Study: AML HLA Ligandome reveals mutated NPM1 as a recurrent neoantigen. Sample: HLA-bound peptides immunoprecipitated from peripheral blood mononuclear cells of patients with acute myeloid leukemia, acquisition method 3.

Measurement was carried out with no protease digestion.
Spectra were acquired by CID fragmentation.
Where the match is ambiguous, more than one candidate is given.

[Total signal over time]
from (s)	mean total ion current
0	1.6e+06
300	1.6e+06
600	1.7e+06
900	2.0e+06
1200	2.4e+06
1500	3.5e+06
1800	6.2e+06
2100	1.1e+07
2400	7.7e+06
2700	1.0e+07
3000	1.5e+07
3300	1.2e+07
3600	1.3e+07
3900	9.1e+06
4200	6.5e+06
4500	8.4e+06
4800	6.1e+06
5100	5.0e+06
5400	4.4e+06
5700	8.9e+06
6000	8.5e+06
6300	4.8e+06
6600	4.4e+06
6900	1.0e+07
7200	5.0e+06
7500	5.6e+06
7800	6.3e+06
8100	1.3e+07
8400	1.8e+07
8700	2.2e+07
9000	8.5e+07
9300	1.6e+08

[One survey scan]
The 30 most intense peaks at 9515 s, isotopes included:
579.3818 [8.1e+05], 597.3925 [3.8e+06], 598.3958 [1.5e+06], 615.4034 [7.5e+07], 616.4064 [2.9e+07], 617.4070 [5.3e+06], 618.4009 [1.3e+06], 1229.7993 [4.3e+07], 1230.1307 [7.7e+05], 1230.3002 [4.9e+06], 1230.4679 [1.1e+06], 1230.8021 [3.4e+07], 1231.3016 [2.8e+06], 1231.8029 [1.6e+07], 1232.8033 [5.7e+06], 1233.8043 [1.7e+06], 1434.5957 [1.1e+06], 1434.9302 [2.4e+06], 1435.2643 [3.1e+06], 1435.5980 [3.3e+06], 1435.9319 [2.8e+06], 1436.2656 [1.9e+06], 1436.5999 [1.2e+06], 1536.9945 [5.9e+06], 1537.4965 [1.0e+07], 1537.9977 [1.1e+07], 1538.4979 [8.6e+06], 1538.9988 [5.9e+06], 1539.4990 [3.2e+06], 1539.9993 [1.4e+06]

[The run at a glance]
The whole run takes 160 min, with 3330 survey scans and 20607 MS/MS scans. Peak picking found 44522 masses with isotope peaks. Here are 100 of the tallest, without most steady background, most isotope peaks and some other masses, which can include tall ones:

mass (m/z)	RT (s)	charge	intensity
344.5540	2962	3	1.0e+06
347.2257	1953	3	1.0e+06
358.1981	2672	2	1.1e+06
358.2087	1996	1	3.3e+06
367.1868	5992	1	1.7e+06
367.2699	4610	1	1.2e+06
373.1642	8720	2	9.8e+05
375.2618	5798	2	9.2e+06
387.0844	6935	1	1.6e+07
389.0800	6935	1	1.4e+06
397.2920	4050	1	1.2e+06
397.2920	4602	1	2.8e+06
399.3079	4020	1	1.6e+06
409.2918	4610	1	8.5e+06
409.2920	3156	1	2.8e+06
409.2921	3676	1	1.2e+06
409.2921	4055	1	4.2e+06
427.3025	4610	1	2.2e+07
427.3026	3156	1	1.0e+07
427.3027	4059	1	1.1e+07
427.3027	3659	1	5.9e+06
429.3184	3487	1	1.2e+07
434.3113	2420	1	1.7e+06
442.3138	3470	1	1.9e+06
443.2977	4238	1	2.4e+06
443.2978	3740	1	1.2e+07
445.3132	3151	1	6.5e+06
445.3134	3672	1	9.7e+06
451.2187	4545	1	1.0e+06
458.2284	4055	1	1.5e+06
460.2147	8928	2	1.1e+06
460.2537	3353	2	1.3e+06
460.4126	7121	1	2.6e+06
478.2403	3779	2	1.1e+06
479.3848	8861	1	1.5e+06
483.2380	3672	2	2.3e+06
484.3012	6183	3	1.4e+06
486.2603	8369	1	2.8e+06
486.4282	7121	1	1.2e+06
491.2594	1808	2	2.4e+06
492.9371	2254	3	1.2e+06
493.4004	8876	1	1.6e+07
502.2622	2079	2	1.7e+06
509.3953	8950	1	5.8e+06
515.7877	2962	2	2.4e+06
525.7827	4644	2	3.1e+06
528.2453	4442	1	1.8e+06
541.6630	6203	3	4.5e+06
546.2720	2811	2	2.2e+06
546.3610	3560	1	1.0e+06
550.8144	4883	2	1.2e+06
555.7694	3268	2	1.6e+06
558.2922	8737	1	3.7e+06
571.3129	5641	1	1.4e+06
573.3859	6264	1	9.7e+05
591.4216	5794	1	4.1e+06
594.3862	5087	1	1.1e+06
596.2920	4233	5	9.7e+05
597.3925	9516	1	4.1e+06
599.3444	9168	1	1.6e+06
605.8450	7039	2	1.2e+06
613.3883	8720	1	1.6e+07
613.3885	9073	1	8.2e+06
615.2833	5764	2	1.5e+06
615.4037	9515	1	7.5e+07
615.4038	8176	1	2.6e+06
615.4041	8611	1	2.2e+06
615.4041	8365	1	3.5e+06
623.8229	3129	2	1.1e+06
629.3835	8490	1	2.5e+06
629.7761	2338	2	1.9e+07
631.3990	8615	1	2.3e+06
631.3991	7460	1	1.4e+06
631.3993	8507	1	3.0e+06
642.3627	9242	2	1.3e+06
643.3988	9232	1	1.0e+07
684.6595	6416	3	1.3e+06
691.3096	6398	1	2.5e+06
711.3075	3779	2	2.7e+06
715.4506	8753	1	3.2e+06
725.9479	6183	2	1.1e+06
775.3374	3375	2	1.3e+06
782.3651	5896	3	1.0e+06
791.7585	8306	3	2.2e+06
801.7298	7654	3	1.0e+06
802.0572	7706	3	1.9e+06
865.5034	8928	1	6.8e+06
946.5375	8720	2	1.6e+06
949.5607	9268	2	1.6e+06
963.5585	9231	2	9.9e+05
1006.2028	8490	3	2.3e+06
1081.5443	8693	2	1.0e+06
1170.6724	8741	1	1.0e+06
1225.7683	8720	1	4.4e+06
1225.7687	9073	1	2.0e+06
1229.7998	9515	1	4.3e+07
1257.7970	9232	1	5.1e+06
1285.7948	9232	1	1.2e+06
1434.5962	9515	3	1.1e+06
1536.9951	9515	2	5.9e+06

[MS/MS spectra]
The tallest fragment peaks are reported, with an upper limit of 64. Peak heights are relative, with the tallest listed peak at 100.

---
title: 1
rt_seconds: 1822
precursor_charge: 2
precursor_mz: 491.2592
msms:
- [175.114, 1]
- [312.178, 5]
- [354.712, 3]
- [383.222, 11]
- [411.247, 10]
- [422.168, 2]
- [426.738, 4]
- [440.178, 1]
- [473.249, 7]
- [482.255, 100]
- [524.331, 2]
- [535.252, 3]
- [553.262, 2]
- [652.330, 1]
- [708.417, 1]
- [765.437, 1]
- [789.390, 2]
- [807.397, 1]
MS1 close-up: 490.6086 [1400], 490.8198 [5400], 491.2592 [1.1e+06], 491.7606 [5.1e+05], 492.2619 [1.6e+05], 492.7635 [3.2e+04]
Annotation: 312.178 (y2 +HR), 411.247 (y3 +V), 524.331 (y4 +I), 708.417 (y6 +PS), 354.712 (y6(2+)), 765.437 (y7 +G), 383.222 (y7(2+)), 426.738 (y8(2+) +S), 807.397 (b8), 440.178 (b5-H2O), 553.262 (b6-H2O), 652.330 (b7-H2O), 789.390 (b8-H2O), 482.255 (parent-H2O(2+))
Best hit: ESGPSIVHR - 0.99
Protein: Actin, cytoplasmic 2 (ACTG1, P63261) (or a close relative)

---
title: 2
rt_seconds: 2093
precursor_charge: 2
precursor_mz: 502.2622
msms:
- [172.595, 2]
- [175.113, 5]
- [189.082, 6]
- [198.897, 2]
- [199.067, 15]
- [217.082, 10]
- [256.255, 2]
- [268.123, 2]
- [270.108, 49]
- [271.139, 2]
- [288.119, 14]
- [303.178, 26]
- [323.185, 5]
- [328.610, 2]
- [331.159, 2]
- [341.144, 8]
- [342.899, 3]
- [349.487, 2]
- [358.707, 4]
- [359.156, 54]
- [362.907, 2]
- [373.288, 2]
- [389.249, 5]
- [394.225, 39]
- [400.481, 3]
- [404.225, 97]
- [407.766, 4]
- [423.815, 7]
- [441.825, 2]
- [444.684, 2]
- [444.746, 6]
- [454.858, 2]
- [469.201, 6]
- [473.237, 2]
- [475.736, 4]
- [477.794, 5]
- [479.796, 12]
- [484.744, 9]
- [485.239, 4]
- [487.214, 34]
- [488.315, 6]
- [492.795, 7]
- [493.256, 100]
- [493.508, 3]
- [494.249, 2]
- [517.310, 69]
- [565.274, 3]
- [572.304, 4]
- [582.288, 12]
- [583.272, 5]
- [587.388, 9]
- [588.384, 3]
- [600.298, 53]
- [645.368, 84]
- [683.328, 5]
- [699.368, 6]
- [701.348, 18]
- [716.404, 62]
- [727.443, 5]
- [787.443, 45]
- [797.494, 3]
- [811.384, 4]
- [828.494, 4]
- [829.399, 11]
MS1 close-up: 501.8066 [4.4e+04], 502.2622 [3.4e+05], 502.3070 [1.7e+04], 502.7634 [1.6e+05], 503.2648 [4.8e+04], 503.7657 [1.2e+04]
Annotation: 303.178 (y2 +QR), 404.225 (y3 +T), 517.310 (y4 +I), 645.368 (y5 +Q), 323.185 (y5(2+)), 716.404 (y6 +A), 358.707 (y6(2+)), 787.443 (y7 +A), 394.225 (y7(2+)), 444.746 (y8(2+) +T), 217.082 (b2 +DT), 288.119 (b3 +A), 359.156 (b4 +A), 487.214 (b5 +Q), 600.298 (b6 +I), 701.348 (b7 +T), 829.399 (b8 +Q), 270.108 (b3-H2O), 341.144 (b4-H2O), 469.201 (b5-H2O), 582.288 (b6-H2O), 583.272 (b6-NH3), 331.159 (a4), 572.304 (a6), 493.256 (parent-H2O(2+)), 271.139 (int. AAQ)
Best hit: DTAAQITQR - 0.99
Protein: HLA class I histocompatibility antigen, B alpha chain (HLA-B, P01889) (or a close relative)

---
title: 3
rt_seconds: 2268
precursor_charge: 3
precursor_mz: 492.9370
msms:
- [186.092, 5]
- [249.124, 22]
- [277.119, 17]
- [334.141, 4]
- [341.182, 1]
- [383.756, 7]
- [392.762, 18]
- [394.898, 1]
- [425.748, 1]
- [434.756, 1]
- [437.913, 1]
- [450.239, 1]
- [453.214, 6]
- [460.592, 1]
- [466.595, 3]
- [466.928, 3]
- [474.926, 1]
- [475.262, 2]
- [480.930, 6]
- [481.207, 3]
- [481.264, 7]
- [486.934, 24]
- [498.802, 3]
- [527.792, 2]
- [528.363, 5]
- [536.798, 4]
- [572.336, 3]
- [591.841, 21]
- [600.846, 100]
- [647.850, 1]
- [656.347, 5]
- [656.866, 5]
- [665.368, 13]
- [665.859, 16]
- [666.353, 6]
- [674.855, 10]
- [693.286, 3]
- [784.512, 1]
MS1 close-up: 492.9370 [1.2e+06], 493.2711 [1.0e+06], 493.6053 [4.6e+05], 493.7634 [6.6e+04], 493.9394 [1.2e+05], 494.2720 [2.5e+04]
Annotation: 528.363 (y4), 784.512 (y6 +KQ), 392.762 (y6(2+)), 498.802 (y8(2+) +PD), 572.336 (y9(2+) +F), 600.846 (y10(2+) +G), 665.368 (y11(2+) +E), 277.119 (b2 +FE), 334.141 (b3 +G), 481.207 (b4 +F), 693.286 (b6 +PD), 591.841 (y10-H2O(2+)), 249.124 (a2), 453.214 (a4), 486.934 (parent-H2O(3+)), 341.182 (int. PDK)
Best hit: FEGFPDKQPRKK - 0.99
Protein: Protein S100-A4 (S100A4, P26447)

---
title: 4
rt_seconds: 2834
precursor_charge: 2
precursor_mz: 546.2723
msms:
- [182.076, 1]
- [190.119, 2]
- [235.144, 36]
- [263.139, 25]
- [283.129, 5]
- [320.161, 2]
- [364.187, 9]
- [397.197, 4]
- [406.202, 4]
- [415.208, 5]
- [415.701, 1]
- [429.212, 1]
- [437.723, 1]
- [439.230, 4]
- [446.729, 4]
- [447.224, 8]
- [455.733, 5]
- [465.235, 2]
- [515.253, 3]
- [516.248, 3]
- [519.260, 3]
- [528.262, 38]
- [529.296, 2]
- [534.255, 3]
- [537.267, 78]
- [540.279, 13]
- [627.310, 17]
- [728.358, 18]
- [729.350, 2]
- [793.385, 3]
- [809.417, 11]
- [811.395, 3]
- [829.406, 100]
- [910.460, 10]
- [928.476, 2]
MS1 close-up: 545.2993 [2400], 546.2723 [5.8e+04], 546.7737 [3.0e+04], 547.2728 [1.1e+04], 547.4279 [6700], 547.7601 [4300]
Annotation: 283.129 (y2 +TY), 439.230 (y3 +R), 540.279 (y4 +T), 627.310 (y5 +S), 728.358 (y6 +T), 829.406 (y7 +T), 415.208 (y7(2+)), 928.476 (y8 +V), 263.139 (b2 +YV), 364.187 (b3 +T), 465.235 (b4 +T), 809.417 (b7 +STR), 910.460 (b8 +T), 455.733 (b8(2+)), 811.395 (y7-H2O), 406.202 (y7-H2O(2+)), 447.224 (b4-H2O), 534.255 (b5-H2O), 446.729 (b8-H2O(2+)), 235.144 (a2), 537.267 (parent-H2O(2+))
Best hit: YVTTSTRTY - 0.99
Protein: Vimentin (VIM, P08670)

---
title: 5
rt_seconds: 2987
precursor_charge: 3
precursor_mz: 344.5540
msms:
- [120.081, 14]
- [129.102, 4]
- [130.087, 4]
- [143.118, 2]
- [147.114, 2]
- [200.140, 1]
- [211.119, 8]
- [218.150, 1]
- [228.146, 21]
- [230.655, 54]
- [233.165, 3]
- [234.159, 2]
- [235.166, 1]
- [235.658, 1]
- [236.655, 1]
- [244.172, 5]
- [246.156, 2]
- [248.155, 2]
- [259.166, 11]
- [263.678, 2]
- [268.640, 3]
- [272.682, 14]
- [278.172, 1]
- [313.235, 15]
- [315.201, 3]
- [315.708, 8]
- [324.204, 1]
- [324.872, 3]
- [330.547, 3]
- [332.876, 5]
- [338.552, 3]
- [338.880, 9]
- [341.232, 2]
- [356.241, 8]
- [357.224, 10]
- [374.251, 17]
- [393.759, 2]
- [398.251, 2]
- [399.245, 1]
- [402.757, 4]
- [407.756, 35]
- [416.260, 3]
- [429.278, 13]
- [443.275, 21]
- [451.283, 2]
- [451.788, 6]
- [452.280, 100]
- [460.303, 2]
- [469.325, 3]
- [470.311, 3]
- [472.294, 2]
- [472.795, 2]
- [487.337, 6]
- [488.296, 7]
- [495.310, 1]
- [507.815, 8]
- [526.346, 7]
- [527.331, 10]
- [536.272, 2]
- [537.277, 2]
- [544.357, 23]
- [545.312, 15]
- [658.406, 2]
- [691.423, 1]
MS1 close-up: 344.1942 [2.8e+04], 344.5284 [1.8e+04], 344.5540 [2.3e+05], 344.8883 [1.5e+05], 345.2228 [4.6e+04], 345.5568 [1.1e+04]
Annotation: 147.114 (y1 +K), 218.150 (y2 +A), 374.251 (y3 +R), 487.337 (y4 +I), 244.172 (y4(2+)), 544.357 (y5 +G), 272.682 (y5(2+)), 691.423 (y6 +F), 402.757 (y7(2+) +L), 228.146 (b2 +AR), 341.232 (b3 +L), 488.296 (b4 +F), 545.312 (b5 +G), 658.406 (b6 +I), 407.756 (b7(2+) +R), 443.275 (b8(2+) +A), 129.102 (y1-H2O), 130.087 (y1-NH3), 200.140 (y2-H2O), 356.241 (y3-H2O), 357.224 (y3-NH3), 469.325 (y4-H2O), 470.311 (y4-NH3), 235.658 (y4-NH3(2+)), 527.331 (y5-NH3), 472.294 (y8-NH3(2+)), 211.119 (b2-NH3), 324.204 (b3-NH3), 399.245 (b7-NH3(2+)), 313.235 (a3), 460.303 (a4), 338.552 (parent-H2O(3+)), 338.880 (parent-NH3(3+)), 398.251 (int. GIRA), 120.081 (imm. F), 472.795 (y8-NH3(2+) iso1)
Best hit: ARLFGIRAK - 0.99
Protein: Large ribosomal subunit protein eL13 (RPL13, P26373)

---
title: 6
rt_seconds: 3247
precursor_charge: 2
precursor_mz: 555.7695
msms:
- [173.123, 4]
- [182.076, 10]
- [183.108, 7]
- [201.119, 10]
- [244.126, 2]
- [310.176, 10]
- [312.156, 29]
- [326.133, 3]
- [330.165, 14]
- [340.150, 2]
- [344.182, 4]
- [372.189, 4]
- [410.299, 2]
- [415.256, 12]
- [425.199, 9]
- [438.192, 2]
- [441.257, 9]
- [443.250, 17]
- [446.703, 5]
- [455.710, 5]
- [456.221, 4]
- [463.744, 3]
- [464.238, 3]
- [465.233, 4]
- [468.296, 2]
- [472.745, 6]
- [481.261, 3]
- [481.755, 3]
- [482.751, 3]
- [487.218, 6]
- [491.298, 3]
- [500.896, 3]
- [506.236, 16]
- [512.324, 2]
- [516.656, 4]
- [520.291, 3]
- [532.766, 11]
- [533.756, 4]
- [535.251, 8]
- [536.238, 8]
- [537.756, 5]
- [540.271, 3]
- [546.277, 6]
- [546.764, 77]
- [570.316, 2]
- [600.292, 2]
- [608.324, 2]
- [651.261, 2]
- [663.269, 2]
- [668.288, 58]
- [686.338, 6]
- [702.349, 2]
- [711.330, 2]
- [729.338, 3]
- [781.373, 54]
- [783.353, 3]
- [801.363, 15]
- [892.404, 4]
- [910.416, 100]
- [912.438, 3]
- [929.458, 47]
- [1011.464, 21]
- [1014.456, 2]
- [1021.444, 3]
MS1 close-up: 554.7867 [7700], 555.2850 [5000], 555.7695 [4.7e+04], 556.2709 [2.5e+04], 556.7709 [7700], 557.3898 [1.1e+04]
Annotation: 310.176 (y2 +KY), 425.199 (y3 +D), 668.288 (y5 +DQ), 781.373 (y6 +I), 910.416 (y7 +E), 455.710 (y7(2+)), 1011.464 (y8 +T), 506.236 (y8(2+)), 330.165 (b3 +VTE), 443.250 (b4 +I), 686.338 (b6 +DQ), 801.363 (b7 +D), 929.458 (b8 +K), 465.233 (b8(2+)), 535.251 (y4-H2O), 536.238 (y4-NH3), 651.261 (y5-NH3), 326.133 (y5-NH3(2+)), 892.404 (y7-H2O), 446.703 (y7-H2O(2+)), 312.156 (b3-H2O), 540.271 (b5-H2O), 783.353 (b7-H2O), 912.438 (b8-NH3), 415.256 (a4), 546.764 (parent-H2O(2+)), 344.182 (int. TEI), 372.189 (int. QDK), 487.218 (int. DQDK)
Best hit: VTEIDQDKY - 0.99
Protein: Filamin-A (FLNA, P21333)

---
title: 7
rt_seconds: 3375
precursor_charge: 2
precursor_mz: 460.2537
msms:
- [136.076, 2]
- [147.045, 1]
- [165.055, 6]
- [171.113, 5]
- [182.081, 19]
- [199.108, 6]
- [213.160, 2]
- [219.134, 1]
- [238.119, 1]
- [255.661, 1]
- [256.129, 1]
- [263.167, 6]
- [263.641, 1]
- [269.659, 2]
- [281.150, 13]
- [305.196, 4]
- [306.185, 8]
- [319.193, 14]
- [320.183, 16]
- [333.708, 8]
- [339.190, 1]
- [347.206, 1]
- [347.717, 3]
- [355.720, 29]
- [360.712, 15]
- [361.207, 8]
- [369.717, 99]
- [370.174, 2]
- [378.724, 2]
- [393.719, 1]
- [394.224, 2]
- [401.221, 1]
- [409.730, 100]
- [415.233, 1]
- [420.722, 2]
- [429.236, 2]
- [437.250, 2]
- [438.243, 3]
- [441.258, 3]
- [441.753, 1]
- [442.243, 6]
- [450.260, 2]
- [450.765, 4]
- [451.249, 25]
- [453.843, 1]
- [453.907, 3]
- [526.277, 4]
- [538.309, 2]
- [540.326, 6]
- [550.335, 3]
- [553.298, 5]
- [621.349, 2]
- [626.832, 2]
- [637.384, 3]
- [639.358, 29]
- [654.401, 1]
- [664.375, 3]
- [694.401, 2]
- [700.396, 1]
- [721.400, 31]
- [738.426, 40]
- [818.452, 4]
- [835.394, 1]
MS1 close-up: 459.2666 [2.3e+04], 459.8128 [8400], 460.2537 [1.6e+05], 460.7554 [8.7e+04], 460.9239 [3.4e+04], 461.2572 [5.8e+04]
Annotation: 182.081 (y1 +Y), 281.150 (y2 +V), 550.335 (y4 +RI), 664.375 (y5 +N), 721.400 (y6 +G), 361.207 (y6(2+)), 818.452 (y7 +P), 409.730 (y7(2+)), 199.108 (b2 +TP), 256.129 (b3 +G), 370.174 (b4 +N), 526.277 (b5 +R), 263.641 (b5(2+)), 639.358 (b6 +I), 320.183 (b6(2+)), 738.426 (b7 +V), 369.717 (b7(2+)), 401.221 (y7-NH3(2+)), 238.119 (b3-H2O), 621.349 (b6-H2O), 360.712 (b7-H2O(2+)), 171.113 (a2), 451.249 (parent-H2O(2+)), 213.160 (int. IV), 441.258 (int. GNRI), 538.309 (int. PGNRI), 136.076 (imm. Y)
Best hit: TPGNRIVY - 0.99
Protein: Large ribosomal subunit protein eL34 (RPL34, P49207)

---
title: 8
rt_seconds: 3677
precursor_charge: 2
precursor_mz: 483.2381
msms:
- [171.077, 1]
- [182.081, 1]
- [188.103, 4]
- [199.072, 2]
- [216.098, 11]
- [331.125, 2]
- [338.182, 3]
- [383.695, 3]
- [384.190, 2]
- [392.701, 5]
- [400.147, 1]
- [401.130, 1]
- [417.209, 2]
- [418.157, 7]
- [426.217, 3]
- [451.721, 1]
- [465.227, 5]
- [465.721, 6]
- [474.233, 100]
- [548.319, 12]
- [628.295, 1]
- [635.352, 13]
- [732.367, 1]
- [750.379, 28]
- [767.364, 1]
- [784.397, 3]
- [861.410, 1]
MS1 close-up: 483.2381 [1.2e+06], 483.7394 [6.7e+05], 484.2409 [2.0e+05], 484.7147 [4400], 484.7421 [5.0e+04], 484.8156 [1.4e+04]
Annotation: 182.081 (y1 +Y), 338.182 (y2 +R), 548.319 (y4 +PL), 635.352 (y5 +S), 750.379 (y6 +D), 426.217 (y7(2+) +T), 216.098 (b2 +NT), 331.125 (b3 +D), 418.157 (b4 +S), 628.295 (b6 +PL), 784.397 (b7 +R), 392.701 (b7(2+)), 732.367 (y6-H2O), 417.209 (y7-H2O(2+)), 199.072 (b2-NH3), 400.147 (b4-H2O), 401.130 (b4-NH3), 767.364 (b7-NH3), 383.695 (b7-H2O(2+)), 384.190 (b7-NH3(2+)), 188.103 (a2), 474.233 (parent-H2O(2+))
Best hit: NTDSPLRY - 0.99
Protein: Small ribosomal subunit protein uS2B (RPSA2, A0A8I5KQE6) (or a close relative)

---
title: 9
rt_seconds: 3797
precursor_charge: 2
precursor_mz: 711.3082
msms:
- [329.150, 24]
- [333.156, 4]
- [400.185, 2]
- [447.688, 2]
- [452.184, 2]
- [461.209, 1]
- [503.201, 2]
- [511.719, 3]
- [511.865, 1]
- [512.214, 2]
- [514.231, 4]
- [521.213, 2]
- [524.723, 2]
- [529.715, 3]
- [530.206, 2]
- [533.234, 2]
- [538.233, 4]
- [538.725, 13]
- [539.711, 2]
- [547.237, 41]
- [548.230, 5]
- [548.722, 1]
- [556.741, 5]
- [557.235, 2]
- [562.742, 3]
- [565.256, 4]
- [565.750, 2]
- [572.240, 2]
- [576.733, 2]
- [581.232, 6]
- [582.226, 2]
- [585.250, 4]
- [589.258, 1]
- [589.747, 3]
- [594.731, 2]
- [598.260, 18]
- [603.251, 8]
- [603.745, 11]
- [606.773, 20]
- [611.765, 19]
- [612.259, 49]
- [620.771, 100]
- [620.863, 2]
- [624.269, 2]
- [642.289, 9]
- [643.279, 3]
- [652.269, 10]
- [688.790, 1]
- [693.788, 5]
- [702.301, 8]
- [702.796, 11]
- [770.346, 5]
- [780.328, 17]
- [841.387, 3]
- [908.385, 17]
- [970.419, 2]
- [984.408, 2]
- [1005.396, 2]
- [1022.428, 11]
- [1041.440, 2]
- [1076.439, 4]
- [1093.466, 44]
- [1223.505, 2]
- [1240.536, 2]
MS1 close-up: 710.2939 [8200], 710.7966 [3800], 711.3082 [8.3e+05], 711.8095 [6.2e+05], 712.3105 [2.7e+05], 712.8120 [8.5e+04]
Annotation: 329.150 (y2 +FY), 400.185 (y3 +A), 514.231 (y4 +N), 642.289 (y5 +Q), 770.346 (y6 +Q), 841.387 (y7 +A), 970.419 (y8 +E), 611.765 (y10(2+) +HD), 452.184 (b4), 581.232 (b5 +E), 652.269 (b6 +A), 780.328 (b7 +Q), 908.385 (b8 +Q), 1022.428 (b9 +N), 511.719 (b9(2+)), 1093.466 (b10 +A), 547.237 (b10(2+)), 1240.536 (b11 +F), 620.771 (b11(2+)), 603.251 (y10-NH3(2+)), 1005.396 (b9-NH3), 503.201 (b9-NH3(2+)), 1076.439 (b10-NH3), 538.233 (b10-H2O(2+)), 538.725 (b10-NH3(2+)), 1223.505 (b11-NH3), 612.259 (b11-NH3(2+)), 702.301 (parent-H2O(2+)), 702.796 (parent-NH3(2+)), 333.156 (int. NAF)
Best hit: AQHDEAQQNAFY - 0.99
Protein: Immunoglobulin G-binding protein A (spa, P38507, Staphylococcus aureus), a common contaminant

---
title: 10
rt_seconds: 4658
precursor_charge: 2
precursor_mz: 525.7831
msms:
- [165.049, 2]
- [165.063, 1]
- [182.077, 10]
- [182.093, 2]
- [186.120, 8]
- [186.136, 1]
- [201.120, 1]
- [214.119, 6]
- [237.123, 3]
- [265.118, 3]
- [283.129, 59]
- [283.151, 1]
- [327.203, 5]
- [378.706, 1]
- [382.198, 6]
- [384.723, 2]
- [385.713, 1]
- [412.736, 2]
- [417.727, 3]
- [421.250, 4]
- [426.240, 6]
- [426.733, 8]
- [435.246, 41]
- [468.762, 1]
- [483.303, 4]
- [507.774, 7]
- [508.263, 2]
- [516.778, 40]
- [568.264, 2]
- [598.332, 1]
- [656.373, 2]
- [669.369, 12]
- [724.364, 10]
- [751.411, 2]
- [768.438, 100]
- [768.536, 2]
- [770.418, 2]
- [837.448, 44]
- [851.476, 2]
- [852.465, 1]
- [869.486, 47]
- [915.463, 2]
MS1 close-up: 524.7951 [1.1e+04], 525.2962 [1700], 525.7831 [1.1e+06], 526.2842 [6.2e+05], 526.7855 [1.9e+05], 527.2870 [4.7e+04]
Annotation: 283.129 (y2 +TY), 382.198 (y3 +V), 568.264 (y5 +DA), 724.364 (y6 +R), 837.448 (y7 +I), 468.762 (y8(2+) +V), 214.119 (b2 +NV), 327.203 (b3 +I), 483.303 (b4 +R), 598.332 (b5 +D), 669.369 (b6 +A), 768.438 (b7 +V), 384.723 (b7(2+)), 869.486 (b8 +T), 435.246 (b8(2+)), 265.118 (y2-H2O), 751.411 (b7-NH3), 851.476 (b8-H2O), 852.465 (b8-NH3), 426.240 (b8-H2O(2+)), 426.733 (b8-NH3(2+)), 516.778 (parent-H2O(2+))
Best hit: NVIRDAVTY - 0.99
Protein: Histone H4 (H4C1, P62805)

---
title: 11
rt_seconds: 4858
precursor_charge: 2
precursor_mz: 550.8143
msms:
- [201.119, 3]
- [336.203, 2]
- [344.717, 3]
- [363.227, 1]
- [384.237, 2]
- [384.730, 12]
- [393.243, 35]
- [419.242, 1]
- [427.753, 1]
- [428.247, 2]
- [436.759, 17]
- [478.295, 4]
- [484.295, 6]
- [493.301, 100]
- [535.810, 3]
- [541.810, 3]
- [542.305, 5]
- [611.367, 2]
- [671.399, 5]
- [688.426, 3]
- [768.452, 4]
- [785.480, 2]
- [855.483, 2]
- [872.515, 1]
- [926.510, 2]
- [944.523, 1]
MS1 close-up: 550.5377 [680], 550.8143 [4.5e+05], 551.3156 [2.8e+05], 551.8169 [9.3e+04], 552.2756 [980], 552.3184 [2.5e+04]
Annotation: 688.426 (y5), 344.717 (y5(2+)), 785.480 (y6 +P), 393.243 (y6(2+)), 872.515 (y7 +S), 436.759 (y7(2+)), 493.301 (y8(2+) +I), 926.510 (b8), 671.399 (y5-NH3), 336.203 (y5-NH3(2+)), 768.452 (y6-NH3), 384.730 (y6-NH3(2+)), 855.483 (y7-NH3), 427.753 (y7-H2O(2+)), 428.247 (y7-NH3(2+)), 484.295 (y8-H2O(2+)), 541.810 (parent-H2O(2+)), 542.305 (parent-NH3(2+)), 611.367 (int. PPIFR)
Best hit: DISPPIFRR - 0.99
Protein: Src-like-adapter (SLA, Q13239)

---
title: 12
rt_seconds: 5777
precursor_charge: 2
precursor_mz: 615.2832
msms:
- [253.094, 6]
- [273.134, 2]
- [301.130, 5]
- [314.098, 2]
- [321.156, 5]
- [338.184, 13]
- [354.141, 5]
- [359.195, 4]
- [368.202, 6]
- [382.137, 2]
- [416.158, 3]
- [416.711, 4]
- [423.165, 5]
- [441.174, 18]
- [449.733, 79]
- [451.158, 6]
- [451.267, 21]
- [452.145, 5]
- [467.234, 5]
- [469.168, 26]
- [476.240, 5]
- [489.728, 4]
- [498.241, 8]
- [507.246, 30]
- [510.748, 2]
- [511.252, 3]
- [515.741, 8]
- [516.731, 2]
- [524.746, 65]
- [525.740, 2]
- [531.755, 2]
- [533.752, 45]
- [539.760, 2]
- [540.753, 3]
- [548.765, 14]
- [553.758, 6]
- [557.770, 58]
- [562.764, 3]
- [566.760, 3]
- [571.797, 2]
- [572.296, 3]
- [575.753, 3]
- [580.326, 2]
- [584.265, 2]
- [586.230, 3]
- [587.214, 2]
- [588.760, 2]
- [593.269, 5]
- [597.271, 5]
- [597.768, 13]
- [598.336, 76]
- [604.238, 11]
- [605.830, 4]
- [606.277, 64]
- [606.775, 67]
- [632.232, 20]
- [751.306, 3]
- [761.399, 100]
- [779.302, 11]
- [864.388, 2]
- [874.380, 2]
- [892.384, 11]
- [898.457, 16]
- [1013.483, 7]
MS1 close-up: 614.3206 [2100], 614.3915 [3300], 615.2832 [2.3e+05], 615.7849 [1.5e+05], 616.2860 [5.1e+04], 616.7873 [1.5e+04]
Annotation: 338.184 (y2 +RY), 451.267 (y3 +L), 598.336 (y4 +F), 761.399 (y5 +Y), 898.457 (y6 +H), 449.733 (y6(2+)), 1013.483 (y7 +D), 507.246 (y7(2+)), 557.770 (y8(2+) +T), 469.168 (b4), 632.232 (b5 +Y), 779.302 (b6 +F), 892.384 (b7 +L), 524.746 (b8(2+) +R), 321.156 (y2-NH3), 580.326 (y4-H2O), 498.241 (y7-H2O(2+)), 548.765 (y8-H2O(2+)), 314.098 (b3-H2O), 451.158 (b4-H2O), 874.380 (b7-H2O), 515.741 (b8-H2O(2+)), 441.174 (a4), 604.238 (a5), 751.306 (a6), 864.388 (a7), 606.277 (parent-H2O(2+)), 606.775 (parent-NH3(2+)), 253.094 (int. DH), 273.134 (int. HY-CO), 301.130 (int. HY), 354.141 (int. TDH), 416.158 (int. DHY)
Best hit: DTDHYFLRY - 0.99
Protein: GPI-anchor transamidase component PIGT (PIGT, Q969N2)

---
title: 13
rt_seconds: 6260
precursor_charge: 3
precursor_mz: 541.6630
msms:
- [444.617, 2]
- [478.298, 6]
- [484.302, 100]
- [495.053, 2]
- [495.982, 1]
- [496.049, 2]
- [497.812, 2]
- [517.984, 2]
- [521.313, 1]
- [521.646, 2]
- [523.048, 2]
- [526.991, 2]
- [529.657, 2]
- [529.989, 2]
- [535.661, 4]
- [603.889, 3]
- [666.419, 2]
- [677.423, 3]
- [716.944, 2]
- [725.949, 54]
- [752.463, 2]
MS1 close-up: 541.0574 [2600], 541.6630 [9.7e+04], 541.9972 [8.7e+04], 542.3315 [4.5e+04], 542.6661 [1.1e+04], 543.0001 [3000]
Annotation: 497.812 (y8(2+)), 603.889 (y10(2+) +LV), 677.423 (y11(2+) +F), 725.949 (y12(2+) +P), 484.302 (y12(3+)), 517.984 (y13(3+) +T), 752.463 (b13(2+)), 716.944 (y12-H2O(2+)), 535.661 (parent-H2O(3+))
Best hit: ATPFLVVRHQLLKT - 0.90
Protein: Cytochrome c oxidase subunit 7C, mitochondrial (COX7C, P15954)

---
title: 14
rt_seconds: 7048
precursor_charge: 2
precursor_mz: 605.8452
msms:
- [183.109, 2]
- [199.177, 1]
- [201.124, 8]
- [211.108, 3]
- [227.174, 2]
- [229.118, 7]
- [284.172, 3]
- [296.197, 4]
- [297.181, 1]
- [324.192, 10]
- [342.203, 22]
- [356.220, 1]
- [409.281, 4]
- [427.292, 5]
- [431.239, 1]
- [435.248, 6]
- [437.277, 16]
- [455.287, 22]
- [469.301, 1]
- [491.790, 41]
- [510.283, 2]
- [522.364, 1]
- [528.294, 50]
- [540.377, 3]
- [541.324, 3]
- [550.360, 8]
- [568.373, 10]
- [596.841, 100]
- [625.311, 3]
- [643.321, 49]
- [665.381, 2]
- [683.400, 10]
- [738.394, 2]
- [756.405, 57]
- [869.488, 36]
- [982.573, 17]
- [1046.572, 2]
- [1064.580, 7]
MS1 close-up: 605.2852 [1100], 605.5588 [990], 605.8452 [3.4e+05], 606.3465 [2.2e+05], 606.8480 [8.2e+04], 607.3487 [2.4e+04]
Annotation: 284.172 (y2 +HK), 431.239 (y3 +F), 528.294 (y4 +P), 643.321 (y5 +D), 756.405 (y6 +I), 869.488 (y7 +L), 435.248 (y7(2+)), 982.573 (y8 +I), 491.790 (y8(2+)), 541.324 (y9(2+) +V), 229.118 (b2 +EV), 342.203 (b3 +I), 455.287 (b4 +L), 568.373 (b5 +I), 683.400 (b6 +D), 1064.580 (b9 +PFH), 510.283 (y4-H2O), 625.311 (y5-H2O), 738.394 (y6-H2O), 211.108 (b2-H2O), 324.192 (b3-H2O), 437.277 (b4-H2O), 550.360 (b5-H2O), 665.381 (b6-H2O), 1046.572 (b9-H2O), 201.124 (a2), 427.292 (a4), 540.377 (a5), 596.841 (parent-H2O(2+)), 227.174 (int. IL)
Best hit: EVILIDPFHK - 0.99
Protein: Large ribosomal subunit protein eL15 (RPL15, P61313)

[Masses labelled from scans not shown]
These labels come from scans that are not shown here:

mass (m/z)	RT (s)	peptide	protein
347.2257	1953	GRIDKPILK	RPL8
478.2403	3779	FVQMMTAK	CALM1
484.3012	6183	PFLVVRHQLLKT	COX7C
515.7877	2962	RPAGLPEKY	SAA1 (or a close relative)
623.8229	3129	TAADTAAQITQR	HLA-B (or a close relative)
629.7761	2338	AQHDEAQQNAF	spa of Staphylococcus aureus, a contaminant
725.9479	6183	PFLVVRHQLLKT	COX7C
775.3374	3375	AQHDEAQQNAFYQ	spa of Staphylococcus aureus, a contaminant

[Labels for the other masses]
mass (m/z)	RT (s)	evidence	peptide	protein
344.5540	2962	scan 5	ARLFGIRAK	RPL13
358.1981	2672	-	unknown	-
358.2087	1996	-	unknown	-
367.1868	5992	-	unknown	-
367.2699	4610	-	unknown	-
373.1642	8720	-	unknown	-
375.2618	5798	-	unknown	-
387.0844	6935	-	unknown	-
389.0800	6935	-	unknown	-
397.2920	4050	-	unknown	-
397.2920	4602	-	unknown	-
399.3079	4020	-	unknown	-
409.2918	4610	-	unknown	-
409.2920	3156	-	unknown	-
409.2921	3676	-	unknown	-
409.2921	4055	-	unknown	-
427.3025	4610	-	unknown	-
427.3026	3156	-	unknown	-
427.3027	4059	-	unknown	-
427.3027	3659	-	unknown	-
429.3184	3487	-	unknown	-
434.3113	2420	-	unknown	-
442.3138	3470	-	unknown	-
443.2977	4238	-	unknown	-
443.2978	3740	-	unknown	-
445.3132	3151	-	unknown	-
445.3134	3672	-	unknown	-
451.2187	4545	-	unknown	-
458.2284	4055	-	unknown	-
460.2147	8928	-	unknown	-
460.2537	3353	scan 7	TPGNRIVY	RPL34
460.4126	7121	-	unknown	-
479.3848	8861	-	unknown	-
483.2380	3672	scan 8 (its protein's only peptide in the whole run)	NTDSPLRY	RPSA2 (or a close relative) (rests on one peptide)
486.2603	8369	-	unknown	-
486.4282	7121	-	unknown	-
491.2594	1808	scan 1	ESGPSIVHR	ACTG1 (or a close relative)
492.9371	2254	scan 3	FEGFPDKQPRKK	S100A4
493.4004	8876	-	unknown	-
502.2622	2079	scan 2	DTAAQITQR	HLA-B (or a close relative)
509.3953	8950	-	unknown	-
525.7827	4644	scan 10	NVIRDAVTY	H4C1
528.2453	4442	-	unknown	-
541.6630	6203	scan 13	ATPFLVVRHQLLKT	COX7C
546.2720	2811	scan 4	YVTTSTRTY	VIM
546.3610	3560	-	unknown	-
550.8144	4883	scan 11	DISPPIFRR	SLA
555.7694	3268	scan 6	VTEIDQDKY	FLNA
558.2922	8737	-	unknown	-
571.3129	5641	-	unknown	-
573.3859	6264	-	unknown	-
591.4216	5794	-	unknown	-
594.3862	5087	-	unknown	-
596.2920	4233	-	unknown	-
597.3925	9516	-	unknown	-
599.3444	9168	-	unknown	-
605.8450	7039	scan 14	EVILIDPFHK	RPL15
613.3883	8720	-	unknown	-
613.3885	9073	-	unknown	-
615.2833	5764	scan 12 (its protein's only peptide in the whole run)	DTDHYFLRY	PIGT (rests on one peptide)
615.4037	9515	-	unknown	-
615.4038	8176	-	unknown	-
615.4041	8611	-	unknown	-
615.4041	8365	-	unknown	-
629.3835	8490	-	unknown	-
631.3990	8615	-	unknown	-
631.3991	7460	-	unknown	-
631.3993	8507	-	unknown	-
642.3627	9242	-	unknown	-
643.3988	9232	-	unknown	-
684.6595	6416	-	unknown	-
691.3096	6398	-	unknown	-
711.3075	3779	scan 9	AQHDEAQQNAFY	spa of Staphylococcus aureus, a contaminant
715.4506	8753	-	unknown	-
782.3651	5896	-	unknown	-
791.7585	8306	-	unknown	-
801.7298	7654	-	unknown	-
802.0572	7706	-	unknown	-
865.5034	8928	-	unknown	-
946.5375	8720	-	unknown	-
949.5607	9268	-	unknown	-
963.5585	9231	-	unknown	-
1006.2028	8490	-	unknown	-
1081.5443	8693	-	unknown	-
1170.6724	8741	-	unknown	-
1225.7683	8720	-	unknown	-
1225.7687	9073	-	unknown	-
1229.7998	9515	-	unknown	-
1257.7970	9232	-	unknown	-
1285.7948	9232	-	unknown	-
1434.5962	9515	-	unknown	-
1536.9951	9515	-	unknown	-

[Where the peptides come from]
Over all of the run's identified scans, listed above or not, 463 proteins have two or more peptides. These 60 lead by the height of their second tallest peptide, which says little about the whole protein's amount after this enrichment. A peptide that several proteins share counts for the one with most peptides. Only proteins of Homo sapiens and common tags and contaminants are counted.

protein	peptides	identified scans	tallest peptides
Immunoglobulin G-binding protein A (spa, P38507, Staphylococcus aureus), a common contaminant	17	45	1.9e+07 2.7e+06 1.3e+06
Cytochrome c oxidase subunit 7C, mitochondrial (COX7C, P15954)	7	31	4.5e+06 1.4e+06 7.9e+05
HLA class I histocompatibility antigen, B alpha chain (HLA-B, P01889)	6	14	1.7e+06 1.1e+06 3.0e+04
Vimentin (VIM, P08670)	74	140	2.2e+06 8.2e+05 8.1e+05
Heterogeneous nuclear ribonucleoprotein U (HNRNPU, Q00839)	23	51	1.5e+06 8.1e+05 6.7e+05
Heterogeneous nuclear ribonucleoproteins A2/B1 (HNRNPA2B1, P22626)	47	102	7.1e+05 6.8e+05 5.5e+05
Large ribosomal subunit protein eL27 (RPL27, P61353)	2	10	7.2e+05 6.0e+05
Large ribosomal subunit protein eL31 (RPL31, P62899)	8	17	5.3e+05 4.9e+05 2.4e+05
Large ribosomal subunit protein eL13 (RPL13, P26373)	16	38	1.0e+06 4.2e+05 1.6e+05
Deoxynucleoside triphosphate triphosphohydrolase SAMHD1 (SAMHD1, Q9Y3Z3)	8	20	4.7e+05 4.1e+05 2.8e+05
HLA class I histocompatibility antigen, A alpha chain (HLA-A, P04439)	8	16	5.2e+05 4.0e+05 3.0e+05
Cytochrome c oxidase subunit 7A2, mitochondrial (COX7A2, P14406)	4	11	7.3e+05 3.9e+05 1.2e+05
Histone H4 (H4C1, P62805)	3	10	3.1e+06 3.8e+05 1.2e+05
Histone H1.2 (H1-2, P16403) (or a close relative)	12	22	7.7e+05 3.4e+05 1.9e+05
Filamin-A (FLNA, P21333)	13	29	1.6e+06 3.2e+05 2.1e+05
Heat shock cognate 71 kDa protein (HSPA8, P11142)	5	13	8.7e+05 3.1e+05 6.3e+04
Dedicator of cytokinesis protein 8 (DOCK8, Q8NF50)	3	6	9.4e+05 3.1e+05 5.3e+04
Serum amyloid A-1 protein (SAA1, P0DJI8)	4	10	2.4e+06 2.9e+05 4.6e+04
Heterogeneous nuclear ribonucleoprotein F (HNRNPF, P52597)	19	34	4.6e+05 2.6e+05 1.7e+05
Large ribosomal subunit protein eL15 (RPL15, P61313)	5	12	1.2e+06 2.6e+05 4.0e+04
Phospholipase B-like 1 (PLBD1, Q6P4A8)	3	7	2.7e+05 2.6e+05 7.3e+04
Tubulin alpha-1B chain (TUBA1B, P68363) (or a close relative)	14	31	2.8e+05 2.5e+05 1.1e+05
Large ribosomal subunit protein eL43 (RPL37A, P61513)	16	29	2.8e+05 2.5e+05 1.8e+05
ATP synthase peripheral stalk subunit d, mitochondrial (ATP5PD, O75947)	2	4	2.8e+05 2.5e+05
Mortality factor 4-like protein 1 (MORF4L1, Q9UBU8)	4	21	5.0e+05 2.4e+05 1.9e+05
Actin, cytoplasmic 2 (ACTG1, P63261) (or a close relative)	8	19	2.4e+06 2.4e+05 2.0e+05
Microtubule-actin cross-linking factor 1, isoforms 1/2/3/4/5 (MACF1, Q9UPN3)	3	5	4.6e+05 2.4e+05 1.2e+04
Small ribosomal subunit protein uS17 (RPS11, P62280)	16	32	8.6e+05 2.3e+05 1.8e+05
Nucleolin (NCL, P19338)	5	10	4.9e+05 2.3e+05 9.1e+04
THO complex subunit 4 (ALYREF, Q86V81)	10	33	3.3e+05 2.2e+05 2.1e+05
Protein S100-A4 (S100A4, P26447)	4	12	1.2e+06 2.2e+05 8.5e+04
Proliferating cell nuclear antigen (PCNA, P12004)	2	4	3.3e+05 2.2e+05
Heterogeneous nuclear ribonucleoproteins C1/C2 (HNRNPC, P07910)	19	43	2.0e+05 2.0e+05 1.4e+05
Large ribosomal subunit protein uL16 (RPL10, P27635)	10	24	3.2e+05 2.0e+05 7.5e+04
Cytochrome c oxidase subunit 6C (COX6C, P09669)	4	9	2.7e+05 2.0e+05 1.7e+05
Myeloperoxidase (MPO, P05164)	4	9	2.2e+05 2.0e+05 4.0e+04
Large ribosomal subunit protein uL3 (RPL3, P39023)	14	27	2.1e+05 1.9e+05 1.5e+05
Heterogeneous nuclear ribonucleoprotein A1 (HNRNPA1, P09651) (or a close relative)	32	51	3.4e+05 1.8e+05 1.5e+05
Large ribosomal subunit protein uL23 (RPL23A, P62750)	20	36	2.2e+05 1.8e+05 9.1e+04
Tubulin beta chain (TUBB, P07437)	11	26	1.9e+05 1.8e+05 1.3e+05
RNA-binding motif protein, X chromosome (RBMX, P38159)	12	21	2.0e+05 1.8e+05 8.7e+04
Probable ATP-dependent RNA helicase DDX5 (DDX5, P17844)	8	17	3.4e+05 1.8e+05 1.5e+05
X-ray repair cross-complementing protein 5 (XRCC5, P13010)	4	7	1.8e+05 1.8e+05 8.4e+04
Large ribosomal subunit protein uL2 (RPL8, P62917)	11	24	1.0e+06 1.7e+05 1.6e+05
Small ribosomal subunit protein eS8 (RPS8, P62241)	14	27	2.2e+05 1.6e+05 1.3e+05
Large ribosomal subunit protein eL29 (RPL29, P47914)	11	17	1.6e+05 1.5e+05 6.7e+04
Large ribosomal subunit protein eL28 (RPL28, P46779)	6	12	2.0e+05 1.5e+05 3.6e+04
TYRO protein tyrosine kinase-binding protein (TYROBP, O43914)	5	11	5.1e+05 1.5e+05 1.1e+05
Small ribosomal subunit protein eS7 (RPS7, P62081)	7	10	2.5e+05 1.5e+05 3.4e+04
SH3 domain-binding glutamic acid-rich-like protein 3 (SH3BGRL3, Q9H299)	4	7	4.2e+05 1.5e+05 1.3e+05
Proteasome subunit beta type-5 (PSMB5, P28074)	2	4	3.1e+05 1.5e+05
Heterogeneous nuclear ribonucleoprotein A3 (HNRNPA3, P51991)	6	11	3.1e+05 1.3e+05 9.6e+04
Ubiquitin-ribosomal protein eL40 fusion protein (UBA52, P62987) (or a close relative)	3	6	3.4e+05 1.3e+05 6.2e+04
Large ribosomal subunit protein uL30 (RPL7, P18124)	3	5	1.8e+05 1.3e+05 2.5e+04
Large ribosomal subunit protein uL4 (RPL4, P36578)	15	26	2.1e+05 1.2e+05 1.1e+05
Large ribosomal subunit protein uL22 (RPL17, P18621)	12	25	1.4e+05 1.2e+05 7.6e+04
Heterogeneous nuclear ribonucleoprotein A0 (HNRNPA0, Q13151)	9	17	3.2e+05 1.2e+05 5.7e+04
Clathrin heavy chain 1 (CLTC, Q00610)	4	14	1.6e+05 1.2e+05 1.0e+05
Protein S100-A9 (S100A9, P06702)	4	9	3.3e+05 1.2e+05 6.1e+04
Eukaryotic initiation factor 4A-III (EIF4A3, P38919)	3	8	3.8e+05 1.2e+05 0